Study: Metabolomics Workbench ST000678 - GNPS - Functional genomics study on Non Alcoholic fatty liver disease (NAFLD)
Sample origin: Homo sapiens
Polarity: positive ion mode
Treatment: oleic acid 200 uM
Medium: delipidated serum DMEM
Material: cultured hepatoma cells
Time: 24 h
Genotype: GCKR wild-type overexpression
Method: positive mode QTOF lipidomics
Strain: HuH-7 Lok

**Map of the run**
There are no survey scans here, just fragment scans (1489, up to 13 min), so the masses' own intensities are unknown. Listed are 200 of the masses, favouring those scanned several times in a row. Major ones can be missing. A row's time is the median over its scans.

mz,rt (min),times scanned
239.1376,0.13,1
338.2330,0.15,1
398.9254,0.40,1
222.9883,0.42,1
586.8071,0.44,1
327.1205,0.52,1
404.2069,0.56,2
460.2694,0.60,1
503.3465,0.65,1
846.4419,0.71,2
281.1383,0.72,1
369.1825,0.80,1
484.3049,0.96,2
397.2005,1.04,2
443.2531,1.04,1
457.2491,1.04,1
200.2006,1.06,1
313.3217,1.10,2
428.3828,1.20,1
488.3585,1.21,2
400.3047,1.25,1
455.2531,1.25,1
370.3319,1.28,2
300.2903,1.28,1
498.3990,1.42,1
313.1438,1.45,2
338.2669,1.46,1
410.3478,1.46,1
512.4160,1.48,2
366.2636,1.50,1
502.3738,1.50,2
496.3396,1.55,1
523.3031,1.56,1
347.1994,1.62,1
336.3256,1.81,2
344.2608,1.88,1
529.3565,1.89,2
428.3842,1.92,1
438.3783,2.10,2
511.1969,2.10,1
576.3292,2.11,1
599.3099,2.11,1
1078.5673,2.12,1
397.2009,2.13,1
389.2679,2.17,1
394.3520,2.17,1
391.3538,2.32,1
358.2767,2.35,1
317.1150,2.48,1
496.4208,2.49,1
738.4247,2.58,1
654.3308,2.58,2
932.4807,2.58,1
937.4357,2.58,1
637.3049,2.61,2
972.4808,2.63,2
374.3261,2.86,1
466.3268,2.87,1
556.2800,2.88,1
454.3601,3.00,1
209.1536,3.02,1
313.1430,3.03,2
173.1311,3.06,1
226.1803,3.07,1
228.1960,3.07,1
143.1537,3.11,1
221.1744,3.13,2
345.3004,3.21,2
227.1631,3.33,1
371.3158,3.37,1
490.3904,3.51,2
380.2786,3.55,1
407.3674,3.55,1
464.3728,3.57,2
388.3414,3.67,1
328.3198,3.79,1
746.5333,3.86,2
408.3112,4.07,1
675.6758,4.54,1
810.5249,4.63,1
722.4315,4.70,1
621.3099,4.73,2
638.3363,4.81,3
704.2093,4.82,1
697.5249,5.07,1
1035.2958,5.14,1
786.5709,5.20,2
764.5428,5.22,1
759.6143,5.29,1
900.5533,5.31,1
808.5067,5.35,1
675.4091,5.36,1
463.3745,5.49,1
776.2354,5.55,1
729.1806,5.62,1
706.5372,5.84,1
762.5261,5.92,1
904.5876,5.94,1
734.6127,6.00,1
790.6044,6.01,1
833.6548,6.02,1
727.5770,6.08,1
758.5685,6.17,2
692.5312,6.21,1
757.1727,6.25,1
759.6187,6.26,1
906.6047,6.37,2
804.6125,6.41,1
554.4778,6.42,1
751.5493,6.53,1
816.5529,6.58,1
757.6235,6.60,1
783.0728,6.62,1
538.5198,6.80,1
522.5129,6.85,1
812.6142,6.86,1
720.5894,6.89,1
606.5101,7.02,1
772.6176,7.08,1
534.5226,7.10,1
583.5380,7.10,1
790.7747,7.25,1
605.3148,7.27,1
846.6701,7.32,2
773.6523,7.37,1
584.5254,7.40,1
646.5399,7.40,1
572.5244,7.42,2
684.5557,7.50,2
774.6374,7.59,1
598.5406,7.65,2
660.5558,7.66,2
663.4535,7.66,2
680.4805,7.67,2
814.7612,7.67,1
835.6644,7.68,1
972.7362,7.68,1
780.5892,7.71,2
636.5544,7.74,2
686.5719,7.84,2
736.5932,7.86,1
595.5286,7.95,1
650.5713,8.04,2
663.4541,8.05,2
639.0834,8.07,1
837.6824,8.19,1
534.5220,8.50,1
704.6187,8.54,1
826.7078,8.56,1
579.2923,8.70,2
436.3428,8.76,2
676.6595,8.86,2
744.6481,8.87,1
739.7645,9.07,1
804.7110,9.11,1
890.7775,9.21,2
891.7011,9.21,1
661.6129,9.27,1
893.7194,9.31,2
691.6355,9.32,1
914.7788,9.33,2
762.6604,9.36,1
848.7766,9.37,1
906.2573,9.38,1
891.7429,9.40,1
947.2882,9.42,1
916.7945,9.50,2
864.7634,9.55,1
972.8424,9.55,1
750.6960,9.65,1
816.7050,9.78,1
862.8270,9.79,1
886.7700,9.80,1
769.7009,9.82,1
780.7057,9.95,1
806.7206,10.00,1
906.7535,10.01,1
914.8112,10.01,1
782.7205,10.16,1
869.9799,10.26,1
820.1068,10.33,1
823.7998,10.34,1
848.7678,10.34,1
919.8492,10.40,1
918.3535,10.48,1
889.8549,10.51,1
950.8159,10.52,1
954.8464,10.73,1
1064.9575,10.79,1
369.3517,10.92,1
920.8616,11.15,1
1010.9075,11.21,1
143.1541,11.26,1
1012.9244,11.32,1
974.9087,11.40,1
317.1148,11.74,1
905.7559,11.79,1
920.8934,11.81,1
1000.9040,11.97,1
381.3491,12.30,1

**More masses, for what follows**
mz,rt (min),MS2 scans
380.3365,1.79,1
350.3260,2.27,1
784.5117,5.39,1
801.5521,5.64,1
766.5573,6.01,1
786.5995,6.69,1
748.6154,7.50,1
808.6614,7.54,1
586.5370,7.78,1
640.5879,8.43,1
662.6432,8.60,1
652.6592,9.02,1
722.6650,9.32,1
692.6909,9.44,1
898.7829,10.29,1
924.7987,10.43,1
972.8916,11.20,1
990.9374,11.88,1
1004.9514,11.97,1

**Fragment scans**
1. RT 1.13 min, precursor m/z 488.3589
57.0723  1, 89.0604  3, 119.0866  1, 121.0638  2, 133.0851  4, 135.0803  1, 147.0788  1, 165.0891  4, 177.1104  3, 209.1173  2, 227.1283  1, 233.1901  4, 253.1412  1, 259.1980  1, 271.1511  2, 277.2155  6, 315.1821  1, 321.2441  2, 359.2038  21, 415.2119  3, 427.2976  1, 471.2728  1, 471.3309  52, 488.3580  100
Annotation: Likely CC(C)(C)CC(C)(C)c1ccc(OCCOCCOCCOCCOCCOCCO)cc1 (C26H46O7, [M+NH4]+). Confidence 0.78. Likely class: Benzene and substituted derivatives.
Ranked candidates for C26H46O7 [M+NH4]+: CC(C)(C)CC(C)(C)c1ccc(OCCOCCOCCOCCOCCOCCO)cc1, p=0.78 | other, p=0.22
Assigned peaks: 488.3580: C26H50NO7+ (precursor) | 471.3309: C26H47O7+ (loss of NH3) | 359.2038: C18H31O7+ (loss of C8H19N) | 233.1901: C16H25O+ | 209.1173: C12H17O3+ | 121.0638: C8H9O+

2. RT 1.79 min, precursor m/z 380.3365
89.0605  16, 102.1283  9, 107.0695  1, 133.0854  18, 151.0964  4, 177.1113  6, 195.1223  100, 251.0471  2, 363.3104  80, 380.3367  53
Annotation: Likely 3,6,9,12-Tetraoxatetracosan-1-ol, CCCCCCCCCCCCOCCOCCOCCOCCO or a close isomer (C20H42O5, [M+NH4]+). Confidence 0.79. Likely class: Organooxygen compounds.
Assigned peaks: 380.3367: C20H46NO5+ (precursor) | 363.3104: C20H43O5+ (loss of NH3) | 195.1223: C8H19O5+ (loss of C12H27N) | 151.0964: C6H15O4+

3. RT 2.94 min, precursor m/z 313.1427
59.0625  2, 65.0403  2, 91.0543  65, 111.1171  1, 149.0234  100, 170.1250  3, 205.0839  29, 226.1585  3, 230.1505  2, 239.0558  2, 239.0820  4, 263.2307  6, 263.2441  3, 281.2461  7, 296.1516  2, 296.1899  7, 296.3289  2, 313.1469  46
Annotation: Likely Benzyl butyl phthalate, CCCCOC(=O)c1ccccc1C(=O)OCc1ccccc1 or a close isomer (C19H20O4, [M+H]+). A better scan would help confirm this. Confidence 0.84.
Assigned peaks: 313.1469: C19H21O4+ (precursor) | 149.0234: C8H5O3+ (loss of C11H16O) | 91.0543: C7H7+

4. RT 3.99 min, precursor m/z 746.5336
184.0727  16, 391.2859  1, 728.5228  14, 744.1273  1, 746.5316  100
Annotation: Likely the lipid PC 32:2;O (C40H76NO9P, [M+H]+). Confidence 0.73.
Assigned peaks: 746.5316: C40H77NO9P+ (precursor) | 728.5228: C40H75NO8P+ (loss of H2O) | 184.0727: C5H15NO4P+

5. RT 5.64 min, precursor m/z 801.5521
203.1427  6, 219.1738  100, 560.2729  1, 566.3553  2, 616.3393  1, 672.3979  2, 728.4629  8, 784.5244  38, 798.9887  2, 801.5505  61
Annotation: Tentatively Irganox 3114, CC(C)(C)c1cc(Cn2c(=O)n(Cc3cc(C(C)(C)C)c(O)c(C(C)(C)C)c3)c(=O)n(Cc3cc(C(C)(C)C)c(O)c(C(C)(C)C)c3)c2=O)cc(C(C)(C)C)c1O (C48H69N3O6, [M+NH4]+). Confidence 0.66. Likely class: Benzene and substituted derivatives.
Ranked candidates for C48H69N3O6 [M+NH4]+: Irganox 3114, CC(C)(C)c1cc(Cn2c(=O)n(Cc3cc(C(C)(C)C)c(O)c(C(C)(C)C)c3)c(=O)n(Cc3cc(C(C)(C)C)c(O)c(C(C)(C)C)c3)c2=O)cc(C(C)(C)C)c1O, p=0.66 | other, p=0.34
Assigned peaks: 801.5505: C48H73N4O6+ (precursor) | 784.5244: C48H70N3O6+ (loss of NH3) | 728.4629: C44H62N3O6+ (loss of C4H11N) | 219.1738: C15H23O+ | 203.1427: C14H19O+

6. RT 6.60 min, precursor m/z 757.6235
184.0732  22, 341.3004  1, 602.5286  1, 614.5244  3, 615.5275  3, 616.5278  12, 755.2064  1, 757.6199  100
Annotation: Lipid: SM 38:2;O2 (C43H85N2O6P, [M+H]+).
Assigned peaks: 757.6199: C43H86N2O6P+ (precursor) | 614.5244: C36H73NO4P+ (loss of C7H13NO2) | 184.0732: C5H15NO4P+

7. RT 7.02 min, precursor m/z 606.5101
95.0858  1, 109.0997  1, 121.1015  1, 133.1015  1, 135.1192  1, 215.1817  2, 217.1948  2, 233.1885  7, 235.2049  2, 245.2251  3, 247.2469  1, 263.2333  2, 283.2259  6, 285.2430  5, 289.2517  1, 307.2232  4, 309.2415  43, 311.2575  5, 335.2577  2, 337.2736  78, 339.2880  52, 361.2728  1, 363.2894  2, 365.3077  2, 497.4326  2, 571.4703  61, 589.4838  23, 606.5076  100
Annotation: diacylglycerol; DG 34:4; C37H64O5; [M+NH4]+.
Assigned peaks: 606.5076: C37H68NO5+ (precursor) | 589.4838: C37H65O5+ (loss of NH3) | 571.4703: C37H63O4+ (loss of H2O + NH3) | 339.2880: C21H39O3+ | 337.2736: C21H37O3+ | 311.2575: C19H35O3+ | 309.2415: C19H33O3+ | 285.2430: C17H33O3+ | 283.2259: C17H31O3+ | 233.1885: C16H25O+

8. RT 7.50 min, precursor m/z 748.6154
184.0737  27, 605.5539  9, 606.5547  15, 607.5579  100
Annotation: Likely the lipid PC O-34:0 (C42H86NO7P, [M+H]+). A better scan would help confirm this. Confidence 0.76.
Assigned peaks: 606.5547: C35H77NO4P+ (loss of C7H10O3) | 605.5539: C39H73O4+ | 184.0737: C5H15NO4P+

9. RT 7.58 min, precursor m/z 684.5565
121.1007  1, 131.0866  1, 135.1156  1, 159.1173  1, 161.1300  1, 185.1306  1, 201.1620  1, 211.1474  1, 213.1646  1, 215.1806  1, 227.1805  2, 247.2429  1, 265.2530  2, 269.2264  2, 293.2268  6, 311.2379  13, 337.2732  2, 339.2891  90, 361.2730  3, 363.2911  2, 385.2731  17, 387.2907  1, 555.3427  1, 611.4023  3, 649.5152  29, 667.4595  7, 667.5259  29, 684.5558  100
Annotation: The fragments point to diacylglycerol: DG 18:1_22:6, C43H70O5, [M+NH4]+. Double-bond positions are not determined.
Assigned peaks: 684.5558: C43H74NO5+ (precursor) | 667.5259: C43H71O5+ (loss of NH3) | 649.5152: C43H69O4+ (loss of H2O + NH3) | 385.2731: C25H37O3+ | 339.2891: C21H39O3+ | 311.2379: C22H31O+ | 293.2268: C22H29+

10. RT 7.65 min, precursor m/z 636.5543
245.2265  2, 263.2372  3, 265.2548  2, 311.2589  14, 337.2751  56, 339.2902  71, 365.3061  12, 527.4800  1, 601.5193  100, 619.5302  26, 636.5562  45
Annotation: diacylglycerol; DG 18:1_18:2; C39H70O5; [M+NH4]+.
Assigned peaks: 636.5562: C39H74NO5+ (precursor) | 619.5302: C39H71O5+ (loss of NH3) | 601.5193: C39H69O4+ (loss of H2O + NH3) | 365.3061: C23H41O3+ | 339.2902: C21H39O3+ | 337.2751: C21H37O3+ | 311.2589: C19H35O3+

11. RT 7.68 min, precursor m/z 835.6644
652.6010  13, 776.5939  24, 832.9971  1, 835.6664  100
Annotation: Likely the lipid SM 42:2;O2 (C47H93N2O6P, [M+Na]+). Confidence 0.81.
Assigned peaks: 835.6664: C47H93N2NaO6P+ (precursor) | 776.5939: C44H84NNaO6P+ (loss of C3H9N)

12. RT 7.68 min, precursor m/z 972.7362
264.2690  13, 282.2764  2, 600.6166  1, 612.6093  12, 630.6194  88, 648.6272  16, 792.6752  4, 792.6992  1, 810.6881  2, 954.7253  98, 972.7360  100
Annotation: Hex2Cer 18:1;O2/24:1, C54H101NO13, [M+H]+ (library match). Class: dihexosylceramide.
Assigned peaks: 972.7360: C54H102NO13+ (precursor) | 954.7253: C54H100NO12+ (loss of H2O) | 792.6752: C48H90NO7+ (loss of C6H12O6) | 630.6194: C42H80NO2+ | 612.6093: C42H78NO+ | 264.2690: C18H34N+

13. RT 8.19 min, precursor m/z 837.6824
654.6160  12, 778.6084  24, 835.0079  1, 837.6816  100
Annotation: Lipid SM 42:1;O2 (C47H95N2O6P, [M+Na]+); chains and positions are not fixed. Confidence 0.94.
Assigned peaks: 837.6816: C47H95N2NaO6P+ (precursor) | 778.6084: C44H86NNaO6P+ (loss of C3H9N)

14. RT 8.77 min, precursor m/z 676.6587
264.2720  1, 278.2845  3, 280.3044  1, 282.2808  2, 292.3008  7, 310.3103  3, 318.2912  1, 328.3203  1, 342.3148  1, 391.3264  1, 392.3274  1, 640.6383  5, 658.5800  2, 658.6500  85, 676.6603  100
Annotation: Tentatively the lipid Cer 44:2;O2 (C44H85NO3, [M+H]+). Confidence 0.98.
Assigned peaks: 676.6603: C44H86NO3+ (precursor) | 658.6500: C44H84NO2+ (loss of H2O) | 640.6383: C44H82NO+ (loss of 2 H2O) | 310.3103: C20H40NO+ | 292.3008: C20H38N+

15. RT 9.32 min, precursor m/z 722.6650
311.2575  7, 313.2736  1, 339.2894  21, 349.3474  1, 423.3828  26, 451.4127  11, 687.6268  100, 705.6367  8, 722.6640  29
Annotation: Level 3: DG 42:2 | C45H84O5 | [M+NH4]+. Sum composition; the individual chains are not resolved.
Assigned peaks: 722.6640: C45H88NO5+ (precursor) | 705.6367: C45H85O5+ (loss of NH3) | 687.6268: C45H83O4+ (loss of H2O + NH3) | 451.4127: C29H55O3+ | 423.3828: C27H51O3+ | 339.2894: C21H39O3+ | 311.2575: C19H35O3+

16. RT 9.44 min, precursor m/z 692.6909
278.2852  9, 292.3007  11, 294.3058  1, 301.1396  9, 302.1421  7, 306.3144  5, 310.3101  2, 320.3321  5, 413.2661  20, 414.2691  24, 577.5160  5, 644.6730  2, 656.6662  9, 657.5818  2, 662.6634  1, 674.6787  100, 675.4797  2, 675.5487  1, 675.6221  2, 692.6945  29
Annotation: Lipid Cer 45:1;O2 (C45H89NO3, [M+H]+); chains and positions are not fixed. Confidence 0.97.
Assigned peaks: 692.6945: C45H90NO3+ (precursor) | 674.6787: C45H88NO2+ (loss of H2O) | 656.6662: C45H86NO+ (loss of 2 H2O) | 320.3321: C22H42N+ | 306.3144: C21H40N+ | 292.3007: C20H38N+ | 278.2852: C19H36N+

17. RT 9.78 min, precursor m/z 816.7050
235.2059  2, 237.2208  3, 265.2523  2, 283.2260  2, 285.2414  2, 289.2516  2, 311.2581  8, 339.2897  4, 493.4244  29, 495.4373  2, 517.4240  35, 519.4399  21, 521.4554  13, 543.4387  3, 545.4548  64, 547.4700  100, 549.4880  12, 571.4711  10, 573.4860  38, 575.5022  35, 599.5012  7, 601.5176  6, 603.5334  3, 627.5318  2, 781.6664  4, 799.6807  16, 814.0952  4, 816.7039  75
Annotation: triacylglycerol; TG 48:4; C51H90O6; [M+NH4]+.
Assigned peaks: 816.7039: C51H94NO6+ (precursor) | 799.6807: C51H91O6+ (loss of NH3) | 781.6664: C51H89O5+ (loss of H2O + NH3) | 601.5176: C39H69O4+ | 599.5012: C39H67O4+ | 575.5022: C37H67O4+ | 573.4860: C37H65O4+ | 571.4711: C37H63O4+ | 549.4880: C35H65O4+ | 547.4700: C35H63O4+ | 545.4548: C35H61O4+ | 521.4554: C33H61O4+ | 519.4399: C33H59O4+ | 517.4240: C33H57O4+ | 493.4244: C31H57O4+ | 339.2897: C21H39O3+ | 311.2581: C19H35O3+

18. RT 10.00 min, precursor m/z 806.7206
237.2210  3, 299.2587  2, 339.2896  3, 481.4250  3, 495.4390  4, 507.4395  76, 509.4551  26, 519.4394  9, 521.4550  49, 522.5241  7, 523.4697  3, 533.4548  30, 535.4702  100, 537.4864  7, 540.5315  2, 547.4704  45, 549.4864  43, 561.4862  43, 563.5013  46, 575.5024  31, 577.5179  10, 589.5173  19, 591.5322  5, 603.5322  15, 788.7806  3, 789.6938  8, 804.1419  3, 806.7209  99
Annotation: Lipid: TG 47:2 (C50H92O6, [M+NH4]+). Sum composition; the individual chains are not resolved.
Assigned peaks: 806.7209: C50H96NO6+ (precursor) | 789.6938: C50H93O6+ (loss of NH3) | 603.5322: C39H71O4+ | 591.5322: C38H71O4+ | 589.5173: C38H69O4+ | 577.5179: C37H69O4+ | 575.5024: C37H67O4+ | 563.5013: C36H67O4+ | 561.4862: C36H65O4+ | 549.4864: C35H65O4+ | 547.4704: C35H63O4+ | 537.4864: C34H65O4+ | 535.4702: C34H63O4+ | 533.4548: C34H61O4+ | 522.5241: C34H68NO2+ | 521.4550: C33H61O4+ | 519.4394: C33H59O4+ | 509.4551: C32H61O4+ | 507.4395: C32H59O4+

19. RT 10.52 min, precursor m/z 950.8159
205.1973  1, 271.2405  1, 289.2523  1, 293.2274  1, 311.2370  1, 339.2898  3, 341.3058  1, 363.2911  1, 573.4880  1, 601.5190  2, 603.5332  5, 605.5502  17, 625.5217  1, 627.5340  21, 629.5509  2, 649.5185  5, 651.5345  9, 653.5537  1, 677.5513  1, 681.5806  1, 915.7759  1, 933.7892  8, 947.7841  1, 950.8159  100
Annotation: Level 3: TG 58:7 | C61H104O6 | [M+NH4]+.
Assigned peaks: 950.8159: C61H108NO6+ (precursor) | 933.7892: C61H105O6+ (loss of NH3) | 915.7759: C61H103O5+ (loss of H2O + NH3) | 651.5345: C43H71O4+ | 649.5185: C43H69O4+ | 629.5509: C41H73O4+ | 627.5340: C41H71O4+ | 605.5502: C39H73O4+ | 603.5332: C39H71O4+ | 601.5190: C39H69O4+ | 341.3058: C21H41O3+ | 339.2898: C21H39O3+ | 311.2370: C22H31O+ | 289.2523: C20H33O+ | 271.2405: C20H31+

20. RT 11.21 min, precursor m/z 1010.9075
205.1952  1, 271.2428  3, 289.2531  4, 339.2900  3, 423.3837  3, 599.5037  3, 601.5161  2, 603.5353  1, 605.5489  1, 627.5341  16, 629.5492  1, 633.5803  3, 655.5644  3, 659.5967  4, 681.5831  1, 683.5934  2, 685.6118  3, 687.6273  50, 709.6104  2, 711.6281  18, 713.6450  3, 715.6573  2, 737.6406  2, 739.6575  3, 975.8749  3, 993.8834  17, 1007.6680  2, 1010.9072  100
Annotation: Lipid: TG 62:5 (C65H116O6, [M+NH4]+).
Assigned peaks: 1010.9072: C65H120NO6+ (precursor) | 993.8834: C65H117O6+ (loss of NH3) | 975.8749: C65H115O5+ (loss of H2O + NH3) | 739.6575: C49H87O4+ | 715.6573: C47H87O4+ | 713.6450: C47H85O4+ | 711.6281: C47H83O4+ | 687.6273: C45H83O4+ | 685.6118: C45H81O4+ | 659.5967: C43H79O4+ | 655.5644: C43H75O4+ | 633.5803: C41H77O4+ | 627.5341: C41H71O4+ | 599.5037: C39H67O4+ | 423.3837: C27H51O3+ | 339.2900: C21H39O3+ | 289.2531: C20H33O+ | 271.2428: C20H31+

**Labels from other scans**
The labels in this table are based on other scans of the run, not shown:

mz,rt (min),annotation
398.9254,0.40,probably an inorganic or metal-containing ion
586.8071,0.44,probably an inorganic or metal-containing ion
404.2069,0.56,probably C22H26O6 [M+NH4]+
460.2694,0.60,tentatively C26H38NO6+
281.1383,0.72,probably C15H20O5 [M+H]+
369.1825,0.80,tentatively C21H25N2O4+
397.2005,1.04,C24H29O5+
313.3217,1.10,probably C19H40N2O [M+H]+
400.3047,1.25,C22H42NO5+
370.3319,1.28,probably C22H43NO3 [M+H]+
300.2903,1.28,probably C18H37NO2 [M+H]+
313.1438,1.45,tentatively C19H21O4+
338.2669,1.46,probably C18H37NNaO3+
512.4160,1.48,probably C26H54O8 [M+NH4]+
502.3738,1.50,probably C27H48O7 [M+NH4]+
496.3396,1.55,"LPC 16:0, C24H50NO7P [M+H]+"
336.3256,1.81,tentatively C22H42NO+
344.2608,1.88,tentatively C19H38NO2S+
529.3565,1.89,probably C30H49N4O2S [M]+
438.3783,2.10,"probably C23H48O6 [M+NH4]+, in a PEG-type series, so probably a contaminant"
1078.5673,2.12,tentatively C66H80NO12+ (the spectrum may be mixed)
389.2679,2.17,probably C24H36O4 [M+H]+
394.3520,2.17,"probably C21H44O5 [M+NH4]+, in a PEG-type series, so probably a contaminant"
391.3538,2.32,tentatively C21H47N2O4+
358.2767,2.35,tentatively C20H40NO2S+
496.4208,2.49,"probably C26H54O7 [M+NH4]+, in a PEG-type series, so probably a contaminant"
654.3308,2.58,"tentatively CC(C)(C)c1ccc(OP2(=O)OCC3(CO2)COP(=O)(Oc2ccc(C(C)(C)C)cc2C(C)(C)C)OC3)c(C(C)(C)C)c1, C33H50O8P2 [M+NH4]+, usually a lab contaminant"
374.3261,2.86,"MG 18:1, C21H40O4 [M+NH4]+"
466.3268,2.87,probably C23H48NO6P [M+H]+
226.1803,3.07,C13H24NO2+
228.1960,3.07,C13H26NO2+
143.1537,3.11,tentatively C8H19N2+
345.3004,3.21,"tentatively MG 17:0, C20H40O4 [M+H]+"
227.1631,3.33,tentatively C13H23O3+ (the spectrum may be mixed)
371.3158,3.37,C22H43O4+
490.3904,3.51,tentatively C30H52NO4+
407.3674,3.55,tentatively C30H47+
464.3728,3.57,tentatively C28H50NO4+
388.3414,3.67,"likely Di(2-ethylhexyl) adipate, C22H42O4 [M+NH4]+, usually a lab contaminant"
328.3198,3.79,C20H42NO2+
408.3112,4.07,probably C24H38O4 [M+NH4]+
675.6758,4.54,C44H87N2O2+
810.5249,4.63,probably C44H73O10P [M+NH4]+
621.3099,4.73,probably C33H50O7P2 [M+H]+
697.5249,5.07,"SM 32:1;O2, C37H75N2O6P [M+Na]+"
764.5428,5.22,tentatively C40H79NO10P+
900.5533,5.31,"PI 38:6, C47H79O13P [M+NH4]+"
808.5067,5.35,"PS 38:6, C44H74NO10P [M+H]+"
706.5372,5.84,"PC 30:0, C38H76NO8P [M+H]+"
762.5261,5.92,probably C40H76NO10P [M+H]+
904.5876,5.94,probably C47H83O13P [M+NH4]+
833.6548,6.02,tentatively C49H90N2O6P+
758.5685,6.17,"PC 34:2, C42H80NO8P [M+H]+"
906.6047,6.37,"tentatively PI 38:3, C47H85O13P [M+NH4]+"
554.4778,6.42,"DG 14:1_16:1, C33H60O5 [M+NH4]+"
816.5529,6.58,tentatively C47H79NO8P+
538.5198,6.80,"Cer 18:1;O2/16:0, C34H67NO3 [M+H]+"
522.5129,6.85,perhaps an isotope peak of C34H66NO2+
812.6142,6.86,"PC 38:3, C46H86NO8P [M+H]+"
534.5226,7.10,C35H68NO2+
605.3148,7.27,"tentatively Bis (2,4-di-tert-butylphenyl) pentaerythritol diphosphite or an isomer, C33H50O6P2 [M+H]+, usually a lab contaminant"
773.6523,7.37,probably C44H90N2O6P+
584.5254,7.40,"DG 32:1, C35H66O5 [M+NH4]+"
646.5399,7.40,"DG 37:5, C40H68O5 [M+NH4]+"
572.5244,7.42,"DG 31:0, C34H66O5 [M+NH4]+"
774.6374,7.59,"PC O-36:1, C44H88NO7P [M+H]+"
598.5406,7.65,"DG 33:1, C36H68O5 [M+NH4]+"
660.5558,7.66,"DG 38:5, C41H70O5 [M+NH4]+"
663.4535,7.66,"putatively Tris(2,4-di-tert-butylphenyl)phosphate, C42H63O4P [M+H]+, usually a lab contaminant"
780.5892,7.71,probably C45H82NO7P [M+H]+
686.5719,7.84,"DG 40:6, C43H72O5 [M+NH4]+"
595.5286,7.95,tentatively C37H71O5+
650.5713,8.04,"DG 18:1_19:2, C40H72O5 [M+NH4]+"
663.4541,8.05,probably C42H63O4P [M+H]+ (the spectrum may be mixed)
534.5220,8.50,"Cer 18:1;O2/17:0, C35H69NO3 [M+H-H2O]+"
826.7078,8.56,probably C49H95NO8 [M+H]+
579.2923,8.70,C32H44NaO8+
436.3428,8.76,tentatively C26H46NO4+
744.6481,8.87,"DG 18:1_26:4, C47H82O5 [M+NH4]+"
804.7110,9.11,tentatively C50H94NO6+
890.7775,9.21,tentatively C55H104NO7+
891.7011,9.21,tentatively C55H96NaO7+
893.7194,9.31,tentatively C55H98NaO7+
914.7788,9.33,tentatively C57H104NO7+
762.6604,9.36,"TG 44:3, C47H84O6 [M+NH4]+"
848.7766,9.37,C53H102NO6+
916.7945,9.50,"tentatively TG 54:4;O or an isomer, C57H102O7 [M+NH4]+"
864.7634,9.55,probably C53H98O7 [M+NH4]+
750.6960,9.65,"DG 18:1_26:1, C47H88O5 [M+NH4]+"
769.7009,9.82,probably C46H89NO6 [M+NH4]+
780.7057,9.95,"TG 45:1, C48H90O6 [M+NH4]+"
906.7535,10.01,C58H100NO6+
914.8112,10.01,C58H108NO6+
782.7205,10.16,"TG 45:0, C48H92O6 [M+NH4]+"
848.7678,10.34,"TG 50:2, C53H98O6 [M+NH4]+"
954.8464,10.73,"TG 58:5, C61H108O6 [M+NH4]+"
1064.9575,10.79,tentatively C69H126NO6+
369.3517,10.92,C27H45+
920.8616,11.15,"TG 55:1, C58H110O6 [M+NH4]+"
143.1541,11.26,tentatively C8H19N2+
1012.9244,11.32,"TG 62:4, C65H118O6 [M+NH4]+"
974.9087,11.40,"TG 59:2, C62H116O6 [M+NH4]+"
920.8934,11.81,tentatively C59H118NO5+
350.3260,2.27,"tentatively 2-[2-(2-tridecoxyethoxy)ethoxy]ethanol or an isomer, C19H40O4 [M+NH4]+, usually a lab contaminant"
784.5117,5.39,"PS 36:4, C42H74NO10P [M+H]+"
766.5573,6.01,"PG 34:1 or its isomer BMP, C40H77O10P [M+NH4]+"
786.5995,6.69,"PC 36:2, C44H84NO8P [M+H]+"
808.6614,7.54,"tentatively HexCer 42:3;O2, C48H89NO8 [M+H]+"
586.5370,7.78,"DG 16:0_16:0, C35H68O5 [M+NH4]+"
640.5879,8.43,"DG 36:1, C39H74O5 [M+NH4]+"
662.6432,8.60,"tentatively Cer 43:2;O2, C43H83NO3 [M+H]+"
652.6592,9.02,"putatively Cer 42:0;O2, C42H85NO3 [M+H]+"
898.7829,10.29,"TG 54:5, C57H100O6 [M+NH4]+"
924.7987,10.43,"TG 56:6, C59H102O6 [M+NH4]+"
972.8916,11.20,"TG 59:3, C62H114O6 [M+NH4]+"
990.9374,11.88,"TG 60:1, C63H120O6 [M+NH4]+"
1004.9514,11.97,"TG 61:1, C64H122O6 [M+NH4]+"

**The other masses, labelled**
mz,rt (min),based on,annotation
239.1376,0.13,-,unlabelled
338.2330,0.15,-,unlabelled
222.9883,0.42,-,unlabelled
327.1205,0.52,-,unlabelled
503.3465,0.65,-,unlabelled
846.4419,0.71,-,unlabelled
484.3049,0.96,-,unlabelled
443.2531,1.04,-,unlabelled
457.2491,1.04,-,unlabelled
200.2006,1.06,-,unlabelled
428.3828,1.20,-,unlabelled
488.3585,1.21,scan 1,"likely CC(C)(C)CC(C)(C)c1ccc(OCCOCCOCCOCCOCCOCCO)cc1, C26H46O7 [M+NH4]+, usually a lab contaminant"
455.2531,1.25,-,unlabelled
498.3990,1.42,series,"probably a PEG-type polymer or detergent, one of a series 44.026 Da apart in neutral mass"
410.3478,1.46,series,"probably a PEG-type polymer or detergent, one of a series 44.026 Da apart in neutral mass"
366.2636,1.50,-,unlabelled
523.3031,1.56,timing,probably [M+K]+ of the molecule that gives 502.3738 (C27H48O7)
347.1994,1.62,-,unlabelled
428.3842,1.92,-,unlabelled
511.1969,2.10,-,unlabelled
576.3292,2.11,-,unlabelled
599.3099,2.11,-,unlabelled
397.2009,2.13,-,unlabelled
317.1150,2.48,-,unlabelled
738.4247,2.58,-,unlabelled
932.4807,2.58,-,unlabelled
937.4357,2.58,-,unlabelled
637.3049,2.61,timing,"probably [M+H]+ of the molecule that gives 654.3308 (C33H50O8P2), usually a lab contaminant"
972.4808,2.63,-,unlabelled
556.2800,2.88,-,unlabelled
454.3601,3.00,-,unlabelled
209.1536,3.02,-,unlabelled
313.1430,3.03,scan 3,"likely Benzyl butyl phthalate or an isomer, C19H20O4 [M+H]+, usually a lab contaminant"
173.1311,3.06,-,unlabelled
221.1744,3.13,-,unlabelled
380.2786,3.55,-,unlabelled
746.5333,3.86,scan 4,"likely PC 32:2;O, C40H76NO9P [M+H]+"
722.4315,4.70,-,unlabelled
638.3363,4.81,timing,probably [M+NH4]+ of the molecule that gives 621.3099 (C33H50O7P2)
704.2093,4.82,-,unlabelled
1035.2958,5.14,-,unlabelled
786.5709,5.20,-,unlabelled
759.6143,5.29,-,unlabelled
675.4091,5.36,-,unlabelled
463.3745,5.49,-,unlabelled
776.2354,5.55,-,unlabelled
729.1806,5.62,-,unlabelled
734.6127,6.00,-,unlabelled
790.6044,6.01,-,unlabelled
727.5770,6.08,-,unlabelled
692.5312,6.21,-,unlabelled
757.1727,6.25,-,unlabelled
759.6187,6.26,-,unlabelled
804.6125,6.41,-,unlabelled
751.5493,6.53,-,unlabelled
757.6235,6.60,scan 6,"SM 38:2;O2, C43H85N2O6P [M+H]+"
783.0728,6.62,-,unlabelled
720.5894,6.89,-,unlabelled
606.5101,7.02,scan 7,"DG 34:4, C37H64O5 [M+NH4]+"
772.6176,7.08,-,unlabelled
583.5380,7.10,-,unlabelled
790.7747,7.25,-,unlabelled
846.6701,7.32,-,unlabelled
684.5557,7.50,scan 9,"DG 18:1_22:6, C43H70O5 [M+NH4]+"
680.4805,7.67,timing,"probably [M+NH4]+ of the molecule that gives 663.4535 (putatively Tris(2,4-di-tert-butylphenyl)phosphate), usually a lab contaminant"
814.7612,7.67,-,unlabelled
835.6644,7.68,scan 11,"likely SM 42:2;O2, C47H93N2O6P [M+Na]+"
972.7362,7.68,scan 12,"putatively Hex2Cer 18:1;O2/24:1, C54H101NO13 [M+H]+"
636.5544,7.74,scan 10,"DG 18:1_18:2, C39H70O5 [M+NH4]+"
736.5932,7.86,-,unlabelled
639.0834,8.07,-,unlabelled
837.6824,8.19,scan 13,"SM 42:1;O2, C47H95N2O6P [M+Na]+"
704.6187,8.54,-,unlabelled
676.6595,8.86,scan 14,"tentatively Cer 44:2;O2, C44H85NO3 [M+H]+"
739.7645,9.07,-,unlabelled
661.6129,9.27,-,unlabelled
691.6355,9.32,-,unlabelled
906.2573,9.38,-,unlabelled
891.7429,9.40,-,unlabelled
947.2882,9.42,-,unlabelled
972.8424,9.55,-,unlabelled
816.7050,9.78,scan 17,"TG 48:4, C51H90O6 [M+NH4]+"
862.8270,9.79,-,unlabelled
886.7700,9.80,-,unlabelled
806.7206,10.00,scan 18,"TG 47:2, C50H92O6 [M+NH4]+"
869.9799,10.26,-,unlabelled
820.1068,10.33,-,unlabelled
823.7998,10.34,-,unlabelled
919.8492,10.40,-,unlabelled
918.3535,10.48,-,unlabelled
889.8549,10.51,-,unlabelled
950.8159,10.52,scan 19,"TG 58:7, C61H104O6 [M+NH4]+"
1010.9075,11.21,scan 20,"TG 62:5, C65H116O6 [M+NH4]+"
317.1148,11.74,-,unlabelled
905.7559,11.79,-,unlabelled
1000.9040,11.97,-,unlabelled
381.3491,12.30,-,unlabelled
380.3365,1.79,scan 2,"likely 3,6,9,12-Tetraoxatetracosan-1-ol or an isomer, C20H42O5 [M+NH4]+, usually a lab contaminant"
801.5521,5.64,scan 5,"tentatively Irganox 3114, C48H69N3O6 [M+NH4]+, usually a lab contaminant"
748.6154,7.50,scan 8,"likely PC O-34:0, C42H86NO7P [M+H]+"
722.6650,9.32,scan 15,"DG 42:2, C45H84O5 [M+NH4]+"
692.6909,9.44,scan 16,"Cer 45:1;O2, C45H89NO3 [M+H]+"

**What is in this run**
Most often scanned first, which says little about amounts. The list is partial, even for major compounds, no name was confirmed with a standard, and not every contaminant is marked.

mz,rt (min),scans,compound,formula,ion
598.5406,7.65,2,DG 33:1,C36H68O5,[M+NH4]+
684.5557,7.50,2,DG 18:1_22:6,C43H70O5,[M+NH4]+
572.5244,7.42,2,DG 31:0,C34H66O5,[M+NH4]+
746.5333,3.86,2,likely PC 32:2;O,C40H76NO9P,[M+H]+
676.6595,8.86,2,tentatively Cer 44:2;O2,C44H85NO3,[M+H]+
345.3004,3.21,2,tentatively MG 17:0,C20H40O4,[M+H]+
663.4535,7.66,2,"putatively Tris(2,4-di-tert-butylphenyl)phosphate, usually a lab contaminant",C42H63O4P,[M+H]+
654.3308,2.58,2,"tentatively CC(C)(C)c1ccc(OP2(=O)OCC3(CO2)COP(=O)(Oc2ccc(C(C)(C)C)cc2C(C)(C)C)OC3)c(C(C)(C)C)c1, usually a lab contaminant",C33H50O8P2,[M+NH4]+
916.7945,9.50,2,tentatively TG 54:4;O or an isomer,C57H102O7,[M+NH4]+
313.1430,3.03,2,"likely Benzyl butyl phthalate or an isomer, usually a lab contaminant",C19H20O4,[M+H]+
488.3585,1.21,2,"likely CC(C)(C)CC(C)(C)c1ccc(OCCOCCOCCOCCOCCOCCO)cc1, usually a lab contaminant",C26H46O7,[M+NH4]+
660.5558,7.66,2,DG 38:5,C41H70O5,[M+NH4]+
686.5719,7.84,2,DG 40:6,C43H72O5,[M+NH4]+
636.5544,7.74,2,DG 18:1_18:2,C39H70O5,[M+NH4]+
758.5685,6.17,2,PC 34:2,C42H80NO8P,[M+H]+
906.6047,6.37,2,tentatively PI 38:3,C47H85O13P,[M+NH4]+
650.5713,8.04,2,DG 18:1_19:2,C40H72O5,[M+NH4]+
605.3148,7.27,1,"tentatively Bis (2,4-di-tert-butylphenyl) pentaerythritol diphosphite or an isomer, usually a lab contaminant",C33H50O6P2,[M+H]+
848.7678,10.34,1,TG 50:2,C53H98O6,[M+NH4]+
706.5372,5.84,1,PC 30:0,C38H76NO8P,[M+H]+
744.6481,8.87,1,DG 18:1_26:4,C47H82O5,[M+NH4]+
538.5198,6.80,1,Cer 18:1;O2/16:0,C34H67NO3,[M+H]+
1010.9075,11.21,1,TG 62:5,C65H116O6,[M+NH4]+
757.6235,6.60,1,SM 38:2;O2,C43H85N2O6P,[M+H]+
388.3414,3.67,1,"likely Di(2-ethylhexyl) adipate, usually a lab contaminant",C22H42O4,[M+NH4]+
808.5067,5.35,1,PS 38:6,C44H74NO10P,[M+H]+
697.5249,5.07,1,SM 32:1;O2,C37H75N2O6P,[M+Na]+
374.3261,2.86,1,MG 18:1,C21H40O4,[M+NH4]+
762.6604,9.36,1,TG 44:3,C47H84O6,[M+NH4]+
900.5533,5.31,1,PI 38:6,C47H79O13P,[M+NH4]+
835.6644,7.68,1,likely SM 42:2;O2,C47H93N2O6P,[M+Na]+
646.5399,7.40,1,DG 37:5,C40H68O5,[M+NH4]+
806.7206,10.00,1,TG 47:2,C50H92O6,[M+NH4]+
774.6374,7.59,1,PC O-36:1,C44H88NO7P,[M+H]+
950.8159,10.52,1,TG 58:7,C61H104O6,[M+NH4]+
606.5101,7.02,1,DG 34:4,C37H64O5,[M+NH4]+
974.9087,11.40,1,TG 59:2,C62H116O6,[M+NH4]+
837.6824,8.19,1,SM 42:1;O2,C47H95N2O6P,[M+Na]+
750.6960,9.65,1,DG 18:1_26:1,C47H88O5,[M+NH4]+
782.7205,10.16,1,TG 45:0,C48H92O6,[M+NH4]+
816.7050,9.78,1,TG 48:4,C51H90O6,[M+NH4]+
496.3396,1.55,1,LPC 16:0,C24H50NO7P,[M+H]+
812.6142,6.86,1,PC 38:3,C46H86NO8P,[M+H]+
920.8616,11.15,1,TG 55:1,C58H110O6,[M+NH4]+
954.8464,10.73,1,TG 58:5,C61H108O6,[M+NH4]+
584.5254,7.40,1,DG 32:1,C35H66O5,[M+NH4]+
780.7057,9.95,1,TG 45:1,C48H90O6,[M+NH4]+
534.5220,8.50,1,Cer 18:1;O2/17:0,C35H69NO3,[M+H-H2O]+
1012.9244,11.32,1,TG 62:4,C65H118O6,[M+NH4]+
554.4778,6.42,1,DG 14:1_16:1,C33H60O5,[M+NH4]+
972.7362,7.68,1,putatively Hex2Cer 18:1;O2/24:1,C54H101NO13,[M+H]+
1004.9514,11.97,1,TG 61:1,C64H122O6,[M+NH4]+
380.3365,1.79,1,"likely 3,6,9,12-Tetraoxatetracosan-1-ol or an isomer, usually a lab contaminant",C20H42O5,[M+NH4]+
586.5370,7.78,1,DG 16:0_16:0,C35H68O5,[M+NH4]+
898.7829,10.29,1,TG 54:5,C57H100O6,[M+NH4]+
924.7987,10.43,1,TG 56:6,C59H102O6,[M+NH4]+
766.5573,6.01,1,PG 34:1 or its isomer BMP,C40H77O10P,[M+NH4]+
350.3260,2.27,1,"tentatively 2-[2-(2-tridecoxyethoxy)ethoxy]ethanol or an isomer, usually a lab contaminant",C19H40O4,[M+NH4]+
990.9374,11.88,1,TG 60:1,C63H120O6,[M+NH4]+
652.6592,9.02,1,putatively Cer 42:0;O2,C42H85NO3,[M+H]+
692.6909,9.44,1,Cer 45:1;O2,C45H89NO3,[M+H]+
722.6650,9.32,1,DG 42:2,C45H84O5,[M+NH4]+
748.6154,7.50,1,likely PC O-34:0,C42H86NO7P,[M+H]+
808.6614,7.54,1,tentatively HexCer 42:3;O2,C48H89NO8,[M+H]+
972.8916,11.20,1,TG 59:3,C62H114O6,[M+NH4]+
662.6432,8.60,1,tentatively Cer 43:2;O2,C43H83NO3,[M+H]+
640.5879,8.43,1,DG 36:1,C39H74O5,[M+NH4]+
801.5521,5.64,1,"tentatively Irganox 3114, usually a lab contaminant",C48H69N3O6,[M+NH4]+
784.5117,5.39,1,PS 36:4,C42H74NO10P,[M+H]+
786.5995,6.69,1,PC 36:2,C44H84NO8P,[M+H]+